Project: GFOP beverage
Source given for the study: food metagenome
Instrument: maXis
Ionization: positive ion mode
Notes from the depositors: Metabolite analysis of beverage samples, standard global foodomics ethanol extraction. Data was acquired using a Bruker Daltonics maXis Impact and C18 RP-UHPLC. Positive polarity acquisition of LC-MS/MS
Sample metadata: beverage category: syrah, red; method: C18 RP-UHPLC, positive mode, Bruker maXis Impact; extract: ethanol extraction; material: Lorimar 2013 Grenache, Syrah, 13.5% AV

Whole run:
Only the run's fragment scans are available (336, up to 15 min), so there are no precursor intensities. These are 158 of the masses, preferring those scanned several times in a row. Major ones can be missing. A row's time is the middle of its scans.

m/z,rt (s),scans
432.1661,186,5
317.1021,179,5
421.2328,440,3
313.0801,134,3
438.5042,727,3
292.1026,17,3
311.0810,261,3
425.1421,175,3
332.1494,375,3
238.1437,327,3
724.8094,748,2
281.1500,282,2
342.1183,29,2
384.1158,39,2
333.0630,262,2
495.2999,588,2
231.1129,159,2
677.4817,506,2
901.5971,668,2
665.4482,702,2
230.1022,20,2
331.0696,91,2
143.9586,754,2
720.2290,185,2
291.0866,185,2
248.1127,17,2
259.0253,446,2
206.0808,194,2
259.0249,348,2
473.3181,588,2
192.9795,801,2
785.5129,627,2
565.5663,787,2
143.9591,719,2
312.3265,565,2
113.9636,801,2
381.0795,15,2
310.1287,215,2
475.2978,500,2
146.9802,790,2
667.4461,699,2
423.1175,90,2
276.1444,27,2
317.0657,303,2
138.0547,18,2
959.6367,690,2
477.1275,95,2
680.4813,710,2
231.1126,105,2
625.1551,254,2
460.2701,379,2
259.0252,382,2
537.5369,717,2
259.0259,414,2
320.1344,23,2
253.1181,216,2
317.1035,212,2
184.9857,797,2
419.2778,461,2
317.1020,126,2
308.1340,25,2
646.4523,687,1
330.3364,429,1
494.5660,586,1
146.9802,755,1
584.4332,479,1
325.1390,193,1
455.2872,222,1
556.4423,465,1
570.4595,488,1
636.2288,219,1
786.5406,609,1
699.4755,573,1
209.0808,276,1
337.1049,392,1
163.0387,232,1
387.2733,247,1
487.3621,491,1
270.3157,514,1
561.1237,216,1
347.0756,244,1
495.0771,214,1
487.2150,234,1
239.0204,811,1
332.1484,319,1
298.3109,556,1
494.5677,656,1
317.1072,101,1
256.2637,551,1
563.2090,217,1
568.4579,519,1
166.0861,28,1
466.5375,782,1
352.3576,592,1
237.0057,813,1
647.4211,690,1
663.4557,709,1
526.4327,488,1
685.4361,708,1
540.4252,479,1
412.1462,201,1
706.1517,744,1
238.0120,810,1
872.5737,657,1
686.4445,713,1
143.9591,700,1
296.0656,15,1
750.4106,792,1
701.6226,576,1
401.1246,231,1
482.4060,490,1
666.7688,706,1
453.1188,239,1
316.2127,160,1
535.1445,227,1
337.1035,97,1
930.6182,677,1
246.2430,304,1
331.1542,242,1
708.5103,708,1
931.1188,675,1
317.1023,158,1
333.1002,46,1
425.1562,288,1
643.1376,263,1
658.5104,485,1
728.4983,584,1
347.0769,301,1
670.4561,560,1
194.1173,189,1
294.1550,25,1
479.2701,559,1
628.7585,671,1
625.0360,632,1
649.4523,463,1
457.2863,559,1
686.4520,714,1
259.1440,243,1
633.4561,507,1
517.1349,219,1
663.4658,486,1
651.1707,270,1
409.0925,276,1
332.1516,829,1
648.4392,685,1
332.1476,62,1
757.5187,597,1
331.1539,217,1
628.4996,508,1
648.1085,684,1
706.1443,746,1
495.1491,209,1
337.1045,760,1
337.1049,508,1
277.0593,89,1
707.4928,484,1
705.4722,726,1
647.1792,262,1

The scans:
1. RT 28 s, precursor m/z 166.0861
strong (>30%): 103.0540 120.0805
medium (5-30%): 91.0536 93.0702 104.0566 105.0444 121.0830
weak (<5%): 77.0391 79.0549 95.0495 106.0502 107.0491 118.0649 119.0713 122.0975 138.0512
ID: Level 2: Phenylalanine | C9H11NO2 | [M+H]+ | C(=O)(O)C(N)Cc1ccccc1.
Peaks:
  120.0805: C8H10N+ phenylalanine immonium
  118.0649: C8H8N+ (loss of CH4O2)
  103.0540: C8H7+ (loss of CH5NO2)
  95.0495: C6H7O+ (loss of C3H5NO)
  93.0702: C7H9+ (*Cc1ccccc1)
  91.0536: C7H7+ benzyl/tropylium
  79.0549: C6H7+ (*c1ccccc1)

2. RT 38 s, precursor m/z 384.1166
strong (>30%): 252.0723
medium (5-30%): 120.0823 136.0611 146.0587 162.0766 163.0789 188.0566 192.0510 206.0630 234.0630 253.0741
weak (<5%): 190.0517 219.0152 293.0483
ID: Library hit: S-N6-succinyladenosine; C14H17N5O8; [M+H]+; O=C(O)CC(Nc1ncnc2c1ncn2C1OC(CO)C(O)C1O)C(=O)O.
Peaks:
  252.0723: C9H10N5O4+ (*n1cnc2c(NC(CC(=O)O)C(=O)O)ncnc21)

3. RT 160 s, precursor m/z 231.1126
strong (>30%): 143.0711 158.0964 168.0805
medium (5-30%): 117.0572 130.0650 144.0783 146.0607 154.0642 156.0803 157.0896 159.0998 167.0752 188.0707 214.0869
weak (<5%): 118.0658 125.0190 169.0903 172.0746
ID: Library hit: Tetrahydroharman-3-carboxylic acid; C13H14N2O2; [M+H]+; CC1NC(C(=O)O)Cc2c1[nH]c1ccccc21. Belongs to Harmala alkaloids.
Peaks:
  214.0869: C13H12NO2+ (loss of NH3)
  188.0707: C11H10NO2+ (loss of C2H5N)
  168.0805: C12H10N+ (loss of CH5NO2)
  158.0964: C11H12N+ (loss of C2H3NO2)
  156.0803: C11H10N+ (loss of C2H5NO2)
  154.0642: C11H8N+ (loss of C2H7NO2)
  146.0607: C9H8NO+ (loss of C4H7NO)
  130.0650: C9H8N+ indolylmethyl (quinolinium)
  118.0658: C8H8N+

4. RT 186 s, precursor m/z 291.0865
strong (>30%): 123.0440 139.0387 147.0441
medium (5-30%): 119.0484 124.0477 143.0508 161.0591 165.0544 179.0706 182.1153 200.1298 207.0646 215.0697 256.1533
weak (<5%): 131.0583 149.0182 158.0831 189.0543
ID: C15H14O6, seen as [M+H]+. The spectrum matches epicatechin, Oc1cc(C2Oc3cc(O)cc(O)c3CC2O)ccc1O (MSI level 2). Ambiguous: 3`,4,4`,5,7-Pentahydroxyflavan (Oc1cc(O)c2c(c1)OC(c1ccc(O)c(O)c1)CC2O) fits too.
Peaks:
  207.0646: C11H11O4+ (loss of C4H4O2)
  189.0543: C11H9O3+
  179.0706: C10H11O3+
  165.0544: C9H9O3+
  161.0591: C10H9O2+
  147.0441: C9H7O2+
  139.0387: C7H7O3+
  123.0440: C7H7O2+
  119.0484: C8H7O+

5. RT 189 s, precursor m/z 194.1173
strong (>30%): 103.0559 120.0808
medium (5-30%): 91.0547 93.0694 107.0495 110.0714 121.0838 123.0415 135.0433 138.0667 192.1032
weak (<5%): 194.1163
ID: [M+H]+ of C11H15NO2; best candidate, uncertain: Ethyl L-phenylalanate, CCOC(=O)C(N)Cc1ccccc1. (p = 0.62).
Peaks:
  194.1163: C11H16NO2+ precursor
  138.0667: C8H10O2+•
  135.0433: C8H7O2+ (loss of C3H9N)
  120.0808: C8H10N+ (loss of C3H6O2)
  107.0495: C7H7O+ (loss of C4H9NO)
  93.0694: C7H9+
  91.0547: C7H7+
Structure candidates for C11H15NO2 [M+H]+, most likely first:
  Ethyl L-phenylalanate, CCOC(=O)C(N)Cc1ccccc1 (0.62)
  other (0.38)

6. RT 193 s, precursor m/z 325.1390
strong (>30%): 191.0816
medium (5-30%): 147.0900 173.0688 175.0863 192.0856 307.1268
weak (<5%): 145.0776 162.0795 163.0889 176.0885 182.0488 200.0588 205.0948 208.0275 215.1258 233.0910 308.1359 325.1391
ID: [M+H]+ of C15H20N2O6, probably Quinoxalinedione + 2Methyl +, Cc1cc2[nH]c(=O)c(=O)n(CC(O)C(O)C(O)CO)c2cc1C. (p = 0.78). Class: Diazanaphthalenes.
Peaks:
  325.1391: C15H21N2O6+ precursor
  307.1268: C15H19N2O5+ (loss of H2O)
  191.0816: C10H11N2O2+ (*n1c(=O)c(=O)[nH]c2cc(C)c(C)cc21)
  175.0863: C10H11N2O+
Structure candidates for C15H20N2O6 [M+H]+, most likely first:
  Quinoxalinedione + 2Methyl +, Cc1cc2[nH]c(=O)c(=O)n(CC(O)C(O)C(O)CO)c2cc1C (0.78)
  Cc1cc2[nH]c(=O)c(=O)[nH]c2c(CC(O)C(O)C(O)CO)c1C (0.05)
  other (0.17)

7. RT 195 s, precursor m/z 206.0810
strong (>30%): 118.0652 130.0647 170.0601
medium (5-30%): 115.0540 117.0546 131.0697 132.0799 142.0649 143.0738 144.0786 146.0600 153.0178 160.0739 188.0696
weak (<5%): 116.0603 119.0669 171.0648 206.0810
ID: [M+H]+, C11H11NO3, [nH]1cc(CC(O)C(=O)O)c2ccccc12, Indolelactic acid [level 2].
Peaks:
  206.0810: C11H12NO3+ precursor
  188.0696: C11H10NO2+ (loss of H2O)
  170.0601: C11H8NO+ (loss of 2 H2O)
  146.0600: C9H8NO+ (loss of C2H4O2)
  143.0738: C10H9N+•
  142.0649: C10H8N+ (loss of CH2O2 + H2O)
  132.0799: C9H10N+ (*Cc1c[nH]c2ccccc12)
  130.0647: C9H8N+ indolylmethyl (quinolinium)
  118.0652: C8H8N+ (*c1c[nH]c2ccccc12)
  117.0546: C5H9O3+ (loss of C6H3N)
  115.0540: C9H7+ (loss of C2H5NO3)

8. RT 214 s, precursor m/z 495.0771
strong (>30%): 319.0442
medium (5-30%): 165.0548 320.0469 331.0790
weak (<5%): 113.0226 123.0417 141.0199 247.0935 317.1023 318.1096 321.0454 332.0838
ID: [M+H]+ of C21H18O14; a weak lead is Myricetin 3-glucuronide, O=C(O)C1OC(Oc2c(-c3cc(O)c(O)c(O)c3)oc3cc(O)cc(O)c3c2=O)C(O)C(O)C1O or something close to it. (p = 0.52). Class: Flavonoids.
Peaks:
  331.0790: C17H15O7+
  321.0454: C11H13O11+
  319.0442: C15H11O8+
  317.1023: C17H17O6+
  165.0548: C9H9O3+
Structure candidates for C21H18O14 [M+H]+, most likely first:
  Myricetin 3-glucuronide, O=C(O)C1OC(Oc2c(-c3cc(O)c(O)c(O)c3)oc3cc(O)cc(O)c3c2=O)C(O)C(O)C1O (0.13)
  other (0.87)

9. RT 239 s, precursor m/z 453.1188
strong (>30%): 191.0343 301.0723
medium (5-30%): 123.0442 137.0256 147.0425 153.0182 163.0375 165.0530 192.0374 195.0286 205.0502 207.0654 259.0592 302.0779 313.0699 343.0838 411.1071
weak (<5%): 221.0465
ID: [M+H]+ of C24H20O9; best candidate, uncertain: Cinchonain-Ib, O=C1CC(c2ccc(O)c(O)c2)c2c(cc(O)c3c2OC(c2ccc(O)c(O)c2)C(O)C3)O1. (p = 0.66).
Peaks:
  411.1071: C22H19O8+ (loss of C2H2O)
  313.0699: C17H13O6+
  301.0723: C16H13O6+
  259.0592: C14H11O5+
  207.0654: C11H11O4+
  205.0502: C11H9O4+
  195.0286: C9H7O5+
  191.0343: C10H7O4+
  153.0182: C7H5O4+
  123.0442: C7H7O2+
Structure candidates for C24H20O9 [M+H]+, most likely first:
  Cinchonain-Ib, O=C1CC(c2ccc(O)c(O)c2)c2c(cc(O)c3c2OC(c2ccc(O)c(O)c2)C(O)C3)O1 (0.66)
  cinchonain Id, O=C1CC(c2ccc(O)c(O)c2)c2c(O)cc3c(c2O1)CC(O)C(c1ccc(O)c(O)c1)O3 (0.05)
  O=C1CC(c2ccc(O)c(O)c2)c2c(cc3c(c2O)CC(O)C(c2ccc(O)c(O)c2)O3)O1 (0.04)
  other (0.25)

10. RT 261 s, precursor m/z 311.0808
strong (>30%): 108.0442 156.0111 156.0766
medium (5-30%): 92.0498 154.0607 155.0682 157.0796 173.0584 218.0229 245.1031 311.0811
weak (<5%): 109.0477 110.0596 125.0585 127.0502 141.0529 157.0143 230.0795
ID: [M+H]+ of C12H14N4O4S, probably Sulfadimethoxine, COc1cc(NS(=O)(=O)c2ccc(N)cc2)nc(OC)n1. (p = 0.79). Class: Benzene and substituted derivatives.
Peaks:
  311.0811: C12H15N4O4S+ precursor
  245.1031: C12H13N4O2+ (loss of H2O2S)
  218.0229: C6H8N3O4S+ (*S(=O)(=O)Nc1cc(OC)nc(OC)n1)
  156.0766: C6H10N3O2+ (*Nc1cc(OC)nc(OC)n1)
  156.0111: C6H6NO2S+ (*S(=O)(=O)c1ccc(N)cc1)
  154.0607: C6H8N3O2+ (*Nc1cc(OC)nc(OC)n1)
  108.0442: C6H6NO+
  92.0498: C6H6N+ (*c1ccc(N)cc1)
Structure candidates for C12H14N4O4S [M+H]+, most likely first:
  Sulfadimethoxine, COc1cc(NS(=O)(=O)c2ccc(N)cc2)nc(OC)n1 (0.79)
  sulphamoprine, COc1cc(OC)nc(NS(=O)(=O)c2ccc(N)cc2)n1 (0.09)
  Sulfadoxine, COc1ncnc(NS(=O)(=O)c2ccc(N)cc2)c1OC (0.05)
  other (0.07)

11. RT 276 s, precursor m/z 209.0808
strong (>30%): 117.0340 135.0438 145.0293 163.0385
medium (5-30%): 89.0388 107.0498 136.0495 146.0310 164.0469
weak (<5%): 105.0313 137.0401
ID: [M+H]+ of C11H12O4. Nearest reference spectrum Ethyl caffeate, CCOC(=O)C=Cc1ccc(O)c(O)c1; the fit is partial, so an isomer is as likely.
Peaks:
  163.0385: C9H7O3+ (loss of C2H6O)
  145.0293: C9H5O2+
  135.0438: C8H7O2+ (loss of C3H6O2)
  117.0340: C8H5O+ (loss of C3H8O3)
  107.0498: C7H7O+
  89.0388: C7H5+

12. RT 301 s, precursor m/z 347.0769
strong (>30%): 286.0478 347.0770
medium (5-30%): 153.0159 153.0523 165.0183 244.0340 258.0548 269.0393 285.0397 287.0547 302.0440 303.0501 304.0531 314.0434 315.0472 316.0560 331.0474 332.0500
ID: [M+H]+ of C17H14O8: Syringetin, COc1cc(-c2oc3cc(O)cc(O)c3c(=O)c2O)cc(OC)c1O, or an isomer much like it. (p = 0.97).
Peaks:
  347.0770: C17H15O8+ precursor
  332.0500: C16H12O8+•
  316.0560: C16H12O7+•
  315.0472: C16H11O7+ (loss of CH4O)
  314.0434: C16H10O7+•
  303.0501: C15H11O7+ (loss of C2H4O)
  287.0547: C15H11O6+ (loss of C2H4O2)
  286.0478: C15H10O6+•
  285.0397: C15H9O6+ (loss of C2H6O2)
  165.0183: C8H5O4+
Structure candidates for C17H14O8 [M+H]+, most likely first:
  Syringetin, COc1cc(-c2oc3cc(O)cc(O)c3c(=O)c2O)cc(OC)c1O (0.14)
  other (0.86)

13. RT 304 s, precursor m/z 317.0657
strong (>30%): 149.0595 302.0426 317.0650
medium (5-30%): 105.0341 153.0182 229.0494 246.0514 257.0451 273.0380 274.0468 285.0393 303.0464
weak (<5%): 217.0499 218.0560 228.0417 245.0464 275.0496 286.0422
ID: Level 3: C16H12O7 | [M+H]+ | Isorhamnetin or isomer | COc1cc(-c2oc3cc(O)cc(O)c3c(=O)c2O)ccc1O The spectrum does not separate it from Tamarixetin (COc1ccc(-c2oc3cc(O)cc(O)c3c(=O)c2O)cc1O).
Peaks:
  317.0650: C16H13O7+ precursor
  302.0426: C15H10O7+•
  285.0393: C15H9O6+ (loss of CH4O)
  274.0468: C14H10O6+•
  273.0380: C14H9O6+ (loss of C2H4O)
  257.0451: C14H9O5+ (loss of C2H4O2)
  246.0514: C13H10O5+•
  229.0494: C13H9O4+ (loss of C3H4O3)
  217.0499: C12H9O4+
  153.0182: C7H5O4+

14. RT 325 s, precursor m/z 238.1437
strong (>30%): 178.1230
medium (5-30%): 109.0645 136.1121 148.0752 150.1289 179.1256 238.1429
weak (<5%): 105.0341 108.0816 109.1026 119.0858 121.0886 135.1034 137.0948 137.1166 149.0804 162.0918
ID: C13H20NO3+; most likely C13H19NO3 as [M+H]+. No structure assigned. (p = 0.86).
Peaks:
  238.1429: C13H20NO3+ precursor
  178.1230: C11H16NO+ (loss of C2H4O2)
  148.0752: C9H10NO+ (loss of C4H10O2)
  137.0948: C9H13O+
  136.1121: C9H14N+
  119.0858: C9H11+
  109.0645: C7H9O+

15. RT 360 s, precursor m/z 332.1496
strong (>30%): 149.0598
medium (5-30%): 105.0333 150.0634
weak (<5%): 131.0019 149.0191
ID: Likely Diethylene glycol dibenzoate, O=C(OCCOCCOC(=O)c1ccccc1)c1ccccc1 or a close isomer (C18H18O5, [M+NH4]+). (p = 0.89).
Peaks:
  149.0598: C9H9O2+
  105.0333: C7H5O+
Structure candidates for C18H18O5 [M+NH4]+, most likely first:
  Diethylene glycol dibenzoate, O=C(OCCOCCOC(=O)c1ccccc1)c1ccccc1 (0.49)
  other (0.51)

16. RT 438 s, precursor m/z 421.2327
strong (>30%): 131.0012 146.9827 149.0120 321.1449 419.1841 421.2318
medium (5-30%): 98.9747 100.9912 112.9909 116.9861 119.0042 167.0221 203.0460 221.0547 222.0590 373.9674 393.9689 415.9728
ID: [M+Na]+ of C18H39O7P, probably Tri(butoxyethyl)phosphate, CCCCOCCOP(=O)(OCCOCCCC)OCCOCCCC. (p = 0.89). Class: Organic phosphoric acids and derivatives.
Peaks:
  421.2318: C18H39NaO7P+ precursor
  321.1449: C12H27NaO6P+
  221.0547: C6H15NaO5P+
  146.9827: C2H5NaO4P+
Structure candidates for C18H39O7P [M+Na]+, most likely first:
  Tri(butoxyethyl)phosphate, CCCCOCCOP(=O)(OCCOCCCC)OCCOCCCC (0.89)
  other (0.11)

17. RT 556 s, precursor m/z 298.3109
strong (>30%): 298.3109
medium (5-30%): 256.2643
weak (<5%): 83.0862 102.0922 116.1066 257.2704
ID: [M+H]+ of C19H39NO; a weak lead is N-ethylheptadecanamide, CCCCCCCCCCCCCCCCC(=O)NCC or something close to it. (p = 0.51).
Peaks:
  298.3109: C19H40NO+ precursor
  256.2643: C16H34NO+ (loss of C3H6)
  116.1066: C6H14NO+
  102.0922: C5H12NO+
  83.0862: C6H11+

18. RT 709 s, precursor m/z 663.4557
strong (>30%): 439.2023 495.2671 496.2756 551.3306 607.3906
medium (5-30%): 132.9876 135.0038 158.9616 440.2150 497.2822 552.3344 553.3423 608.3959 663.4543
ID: Level 2: Tris(2,4-di-tert-butylphenyl)phosphate | C42H63O4P | [M+H]+ | CC(C)(C)c1ccc(OP(=O)(Oc2ccc(C(C)(C)C)cc2C(C)(C)C)Oc2ccc(C(C)(C)C)cc2C(C)(C)C)c(C(C)(C)C)c1. (Organic acids and derivatives / Organic phosphoric acids and derivatives).
Peaks:
  663.4543: C42H64O4P+ precursor
  607.3906: C38H56O4P+ (loss of C4H8)
  551.3306: C34H48O4P+
  496.2756: C30H41O4P+•
  495.2671: C30H40O4P+
  439.2023: C26H32O4P+

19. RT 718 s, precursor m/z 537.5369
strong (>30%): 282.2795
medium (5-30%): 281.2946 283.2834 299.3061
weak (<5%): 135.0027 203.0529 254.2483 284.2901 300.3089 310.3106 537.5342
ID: [M+H]+ of C34H68N2O2; a weak lead is N-[2-(hexadecanoylamino)ethyl]hexadecanamide, CCCCCCCCCCCCCCCC(=O)NCCNC(=O)CCCCCCCCCCCCCCC or something close to it. (p = 0.68). Class: Fatty Acyls.
Peaks:
  537.5342: C34H69N2O2+ precursor
  299.3061: C18H39N2O+
  282.2795: C18H36NO+
  281.2946: C18H37N2+

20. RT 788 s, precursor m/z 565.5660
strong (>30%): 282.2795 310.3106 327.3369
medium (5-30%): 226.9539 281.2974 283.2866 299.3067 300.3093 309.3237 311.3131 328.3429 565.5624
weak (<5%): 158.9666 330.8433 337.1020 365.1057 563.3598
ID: [M+H]+ of C36H72N2O2; a weak lead is N-[2-(hexadecanoylamino)ethyl]octadecanamide, CCCCCCCCCCCCCCCCCC(=O)NCCNC(=O)CCCCCCCCCCCCCCC or something close to it. (p = 0.52). Class: Fatty Acyls.
Peaks:
  565.5624: C36H73N2O2+ precursor
  327.3369: C20H43N2O+
  310.3106: C20H40NO+
  299.3067: C18H39N2O+
  282.2795: C18H36NO+
Structure candidates for C36H72N2O2 [M+H]+, most likely first:
  N-[2-(hexadecanoylamino)ethyl]octadecanamide, CCCCCCCCCCCCCCCCCC(=O)NCCNC(=O)CCCCCCCCCCCCCCC (0.46)
  other (0.54)

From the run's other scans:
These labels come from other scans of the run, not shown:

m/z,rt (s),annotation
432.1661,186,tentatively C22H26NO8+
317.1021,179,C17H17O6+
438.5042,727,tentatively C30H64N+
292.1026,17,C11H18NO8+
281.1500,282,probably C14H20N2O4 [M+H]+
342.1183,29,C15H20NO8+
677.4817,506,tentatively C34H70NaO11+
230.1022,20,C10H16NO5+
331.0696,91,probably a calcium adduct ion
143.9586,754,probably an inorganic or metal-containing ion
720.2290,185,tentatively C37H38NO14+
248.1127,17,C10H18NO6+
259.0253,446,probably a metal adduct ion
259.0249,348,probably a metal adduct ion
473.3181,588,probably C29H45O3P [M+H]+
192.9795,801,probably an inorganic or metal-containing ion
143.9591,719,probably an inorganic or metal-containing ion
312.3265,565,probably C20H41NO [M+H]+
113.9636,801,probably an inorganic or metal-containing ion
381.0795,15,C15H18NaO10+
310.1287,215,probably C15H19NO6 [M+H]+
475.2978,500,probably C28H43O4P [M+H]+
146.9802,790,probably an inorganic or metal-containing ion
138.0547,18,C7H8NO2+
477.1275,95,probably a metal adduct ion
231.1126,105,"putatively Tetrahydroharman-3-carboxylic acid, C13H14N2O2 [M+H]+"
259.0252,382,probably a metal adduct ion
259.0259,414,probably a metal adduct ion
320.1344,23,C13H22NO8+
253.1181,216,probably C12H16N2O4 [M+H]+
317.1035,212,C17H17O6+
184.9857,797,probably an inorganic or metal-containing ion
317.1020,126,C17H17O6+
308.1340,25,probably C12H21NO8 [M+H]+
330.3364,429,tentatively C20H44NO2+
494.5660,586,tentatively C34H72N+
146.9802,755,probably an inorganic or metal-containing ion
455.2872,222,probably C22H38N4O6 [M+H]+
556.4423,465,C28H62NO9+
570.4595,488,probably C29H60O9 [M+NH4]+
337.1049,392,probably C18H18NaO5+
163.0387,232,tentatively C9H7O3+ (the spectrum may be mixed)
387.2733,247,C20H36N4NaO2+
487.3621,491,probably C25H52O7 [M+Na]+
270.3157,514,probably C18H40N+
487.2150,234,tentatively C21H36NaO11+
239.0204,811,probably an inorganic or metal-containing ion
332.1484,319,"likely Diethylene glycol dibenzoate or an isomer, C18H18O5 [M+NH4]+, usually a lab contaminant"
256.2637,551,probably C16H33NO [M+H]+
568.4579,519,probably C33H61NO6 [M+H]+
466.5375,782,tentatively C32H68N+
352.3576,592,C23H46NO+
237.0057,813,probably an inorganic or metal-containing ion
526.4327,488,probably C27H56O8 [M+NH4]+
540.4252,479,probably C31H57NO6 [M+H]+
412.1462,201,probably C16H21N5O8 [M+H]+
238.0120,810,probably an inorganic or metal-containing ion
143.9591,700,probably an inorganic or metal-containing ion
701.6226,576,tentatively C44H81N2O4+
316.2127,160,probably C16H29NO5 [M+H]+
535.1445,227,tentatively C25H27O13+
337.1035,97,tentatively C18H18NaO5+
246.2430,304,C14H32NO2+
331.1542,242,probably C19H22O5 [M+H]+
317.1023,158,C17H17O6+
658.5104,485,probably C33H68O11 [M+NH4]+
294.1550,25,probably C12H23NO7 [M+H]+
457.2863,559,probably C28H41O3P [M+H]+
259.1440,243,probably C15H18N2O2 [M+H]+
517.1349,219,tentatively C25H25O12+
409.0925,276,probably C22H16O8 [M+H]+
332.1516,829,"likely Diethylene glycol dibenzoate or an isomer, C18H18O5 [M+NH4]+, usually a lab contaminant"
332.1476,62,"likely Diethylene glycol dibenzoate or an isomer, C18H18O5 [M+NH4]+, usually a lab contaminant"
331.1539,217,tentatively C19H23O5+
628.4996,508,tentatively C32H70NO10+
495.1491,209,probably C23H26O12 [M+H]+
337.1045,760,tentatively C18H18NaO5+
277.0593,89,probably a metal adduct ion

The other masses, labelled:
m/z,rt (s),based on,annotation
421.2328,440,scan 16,"likely Tri(butoxyethyl)phosphate, C18H39O7P [M+Na]+, usually a lab contaminant"
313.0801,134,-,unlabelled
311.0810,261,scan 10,"likely Sulfadimethoxine, C12H14N4O4S [M+H]+, often an added standard"
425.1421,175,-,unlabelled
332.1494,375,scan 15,"likely Diethylene glycol dibenzoate or an isomer, C18H18O5 [M+NH4]+, usually a lab contaminant"
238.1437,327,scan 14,probably C13H19NO3 [M+H]+
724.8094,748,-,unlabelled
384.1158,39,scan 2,"putatively S-N6-succinyladenosine, C14H17N5O8 [M+H]+"
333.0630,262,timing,"probably [M+Na]+ of the molecule that gives 311.0810 (likely Sulfadimethoxine), often an added standard"
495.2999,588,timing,probably [M+Na]+ of the molecule that gives 473.3181 (C29H45O3P)
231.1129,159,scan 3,"putatively Tetrahydroharman-3-carboxylic acid, C13H14N2O2 [M+H]+"
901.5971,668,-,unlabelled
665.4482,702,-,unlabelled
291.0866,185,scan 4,"putatively epicatechin or an isomer, C15H14O6 [M+H]+"
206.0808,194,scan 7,"putatively Indolelactic acid, C11H11NO3 [M+H]+"
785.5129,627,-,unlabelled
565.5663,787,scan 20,"tentatively N-[2-(hexadecanoylamino)ethyl]octadecanamide or an isomer, C36H72N2O2 [M+H]+, usually a lab contaminant"
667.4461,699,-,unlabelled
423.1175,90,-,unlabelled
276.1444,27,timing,probably [M+H-H2O]+ of the molecule that gives 294.1550 (C12H23NO7)
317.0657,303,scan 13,"tentatively Isorhamnetin or an isomer, C16H12O7 [M+H]+"
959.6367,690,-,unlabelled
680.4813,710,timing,"probably [M+NH4]+ of the molecule that gives 663.4557 (putatively Tris(2,4-di-tert-butylphenyl)phosphate), usually a lab contaminant"
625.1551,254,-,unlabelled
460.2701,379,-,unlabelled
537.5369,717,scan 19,"tentatively N-[2-(hexadecanoylamino)ethyl]hexadecanamide or an isomer, C34H68N2O2 [M+H]+, usually a lab contaminant"
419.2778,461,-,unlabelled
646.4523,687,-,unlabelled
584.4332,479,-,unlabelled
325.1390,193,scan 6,"likely Quinoxalinedione + 2Methyl +, C15H20N2O6 [M+H]+"
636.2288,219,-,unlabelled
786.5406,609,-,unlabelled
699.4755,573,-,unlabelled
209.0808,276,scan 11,"tentatively Ethyl caffeate or an isomer, C11H12O4 [M+H]+"
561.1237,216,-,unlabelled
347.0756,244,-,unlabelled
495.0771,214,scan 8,"tentatively Myricetin 3-glucuronide or an isomer, C21H18O14 [M+H]+"
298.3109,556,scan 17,"tentatively N-ethylheptadecanamide or an isomer, C19H39NO [M+H]+, usually a lab contaminant"
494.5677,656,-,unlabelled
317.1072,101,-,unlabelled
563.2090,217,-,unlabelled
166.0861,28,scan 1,"putatively Phenylalanine, C9H11NO2 [M+H]+"
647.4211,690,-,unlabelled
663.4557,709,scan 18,"putatively Tris(2,4-di-tert-butylphenyl)phosphate, C42H63O4P [M+H]+, usually a lab contaminant"
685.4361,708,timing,"probably [M+Na]+ of the molecule that gives 663.4557 (putatively Tris(2,4-di-tert-butylphenyl)phosphate), usually a lab contaminant"
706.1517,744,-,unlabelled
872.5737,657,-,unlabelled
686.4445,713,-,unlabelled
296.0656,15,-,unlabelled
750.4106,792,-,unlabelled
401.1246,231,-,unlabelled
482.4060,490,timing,probably [M+NH4]+ of the molecule that gives 487.3621 (C25H52O7)
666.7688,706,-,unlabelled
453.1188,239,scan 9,"tentatively Cinchonain-Ib, C24H20O9 [M+H]+"
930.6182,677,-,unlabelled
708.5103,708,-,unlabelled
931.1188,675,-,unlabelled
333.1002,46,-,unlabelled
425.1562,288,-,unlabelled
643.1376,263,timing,"probably [2M+Na]+ of the molecule that gives 311.0810 (likely Sulfadimethoxine), often an added standard"
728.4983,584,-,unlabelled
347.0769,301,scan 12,"Syringetin or an isomer, C17H14O8 [M+H]+"
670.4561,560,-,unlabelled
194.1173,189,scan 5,"tentatively Ethyl L-phenylalanate, C11H15NO2 [M+H]+"
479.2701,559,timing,probably [M+Na]+ of the molecule that gives 457.2863 (C28H41O3P)
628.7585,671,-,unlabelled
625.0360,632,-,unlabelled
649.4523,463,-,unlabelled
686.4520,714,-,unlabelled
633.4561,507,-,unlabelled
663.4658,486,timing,probably [M+Na]+ of the molecule that gives 658.5104 (C33H68O11)
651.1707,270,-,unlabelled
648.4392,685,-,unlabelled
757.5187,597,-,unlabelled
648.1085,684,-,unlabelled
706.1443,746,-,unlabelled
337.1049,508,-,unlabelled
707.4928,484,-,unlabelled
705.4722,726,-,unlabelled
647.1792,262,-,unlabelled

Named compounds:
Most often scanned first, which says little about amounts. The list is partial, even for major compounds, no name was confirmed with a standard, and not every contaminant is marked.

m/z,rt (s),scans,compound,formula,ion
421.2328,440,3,"likely Tri(butoxyethyl)phosphate, usually a lab contaminant",C18H39O7P,[M+Na]+
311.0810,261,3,"likely Sulfadimethoxine, often an added standard",C12H14N4O4S,[M+H]+
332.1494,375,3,"likely Diethylene glycol dibenzoate or an isomer, usually a lab contaminant",C18H18O5,[M+NH4]+
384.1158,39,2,putatively S-N6-succinyladenosine,C14H17N5O8,[M+H]+
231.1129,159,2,putatively Tetrahydroharman-3-carboxylic acid,C13H14N2O2,[M+H]+
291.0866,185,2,putatively epicatechin or an isomer,C15H14O6,[M+H]+
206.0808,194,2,putatively Indolelactic acid,C11H11NO3,[M+H]+
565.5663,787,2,"tentatively N-[2-(hexadecanoylamino)ethyl]octadecanamide or an isomer, usually a lab contaminant",C36H72N2O2,[M+H]+
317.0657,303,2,tentatively Isorhamnetin or an isomer,C16H12O7,[M+H]+
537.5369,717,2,"tentatively N-[2-(hexadecanoylamino)ethyl]hexadecanamide or an isomer, usually a lab contaminant",C34H68N2O2,[M+H]+
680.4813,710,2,"putatively Tris(2,4-di-tert-butylphenyl)phosphate, usually a lab contaminant",C42H63O4P,probably [M+NH4]+
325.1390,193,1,likely Quinoxalinedione + 2Methyl +,C15H20N2O6,[M+H]+
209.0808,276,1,tentatively Ethyl caffeate or an isomer,C11H12O4,[M+H]+
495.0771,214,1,tentatively Myricetin 3-glucuronide or an isomer,C21H18O14,[M+H]+
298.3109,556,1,"tentatively N-ethylheptadecanamide or an isomer, usually a lab contaminant",C19H39NO,[M+H]+
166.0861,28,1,putatively Phenylalanine,C9H11NO2,[M+H]+
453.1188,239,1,tentatively Cinchonain-Ib,C24H20O9,[M+H]+
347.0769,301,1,Syringetin or an isomer,C17H14O8,[M+H]+
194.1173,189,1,tentatively Ethyl L-phenylalanate,C11H15NO2,[M+H]+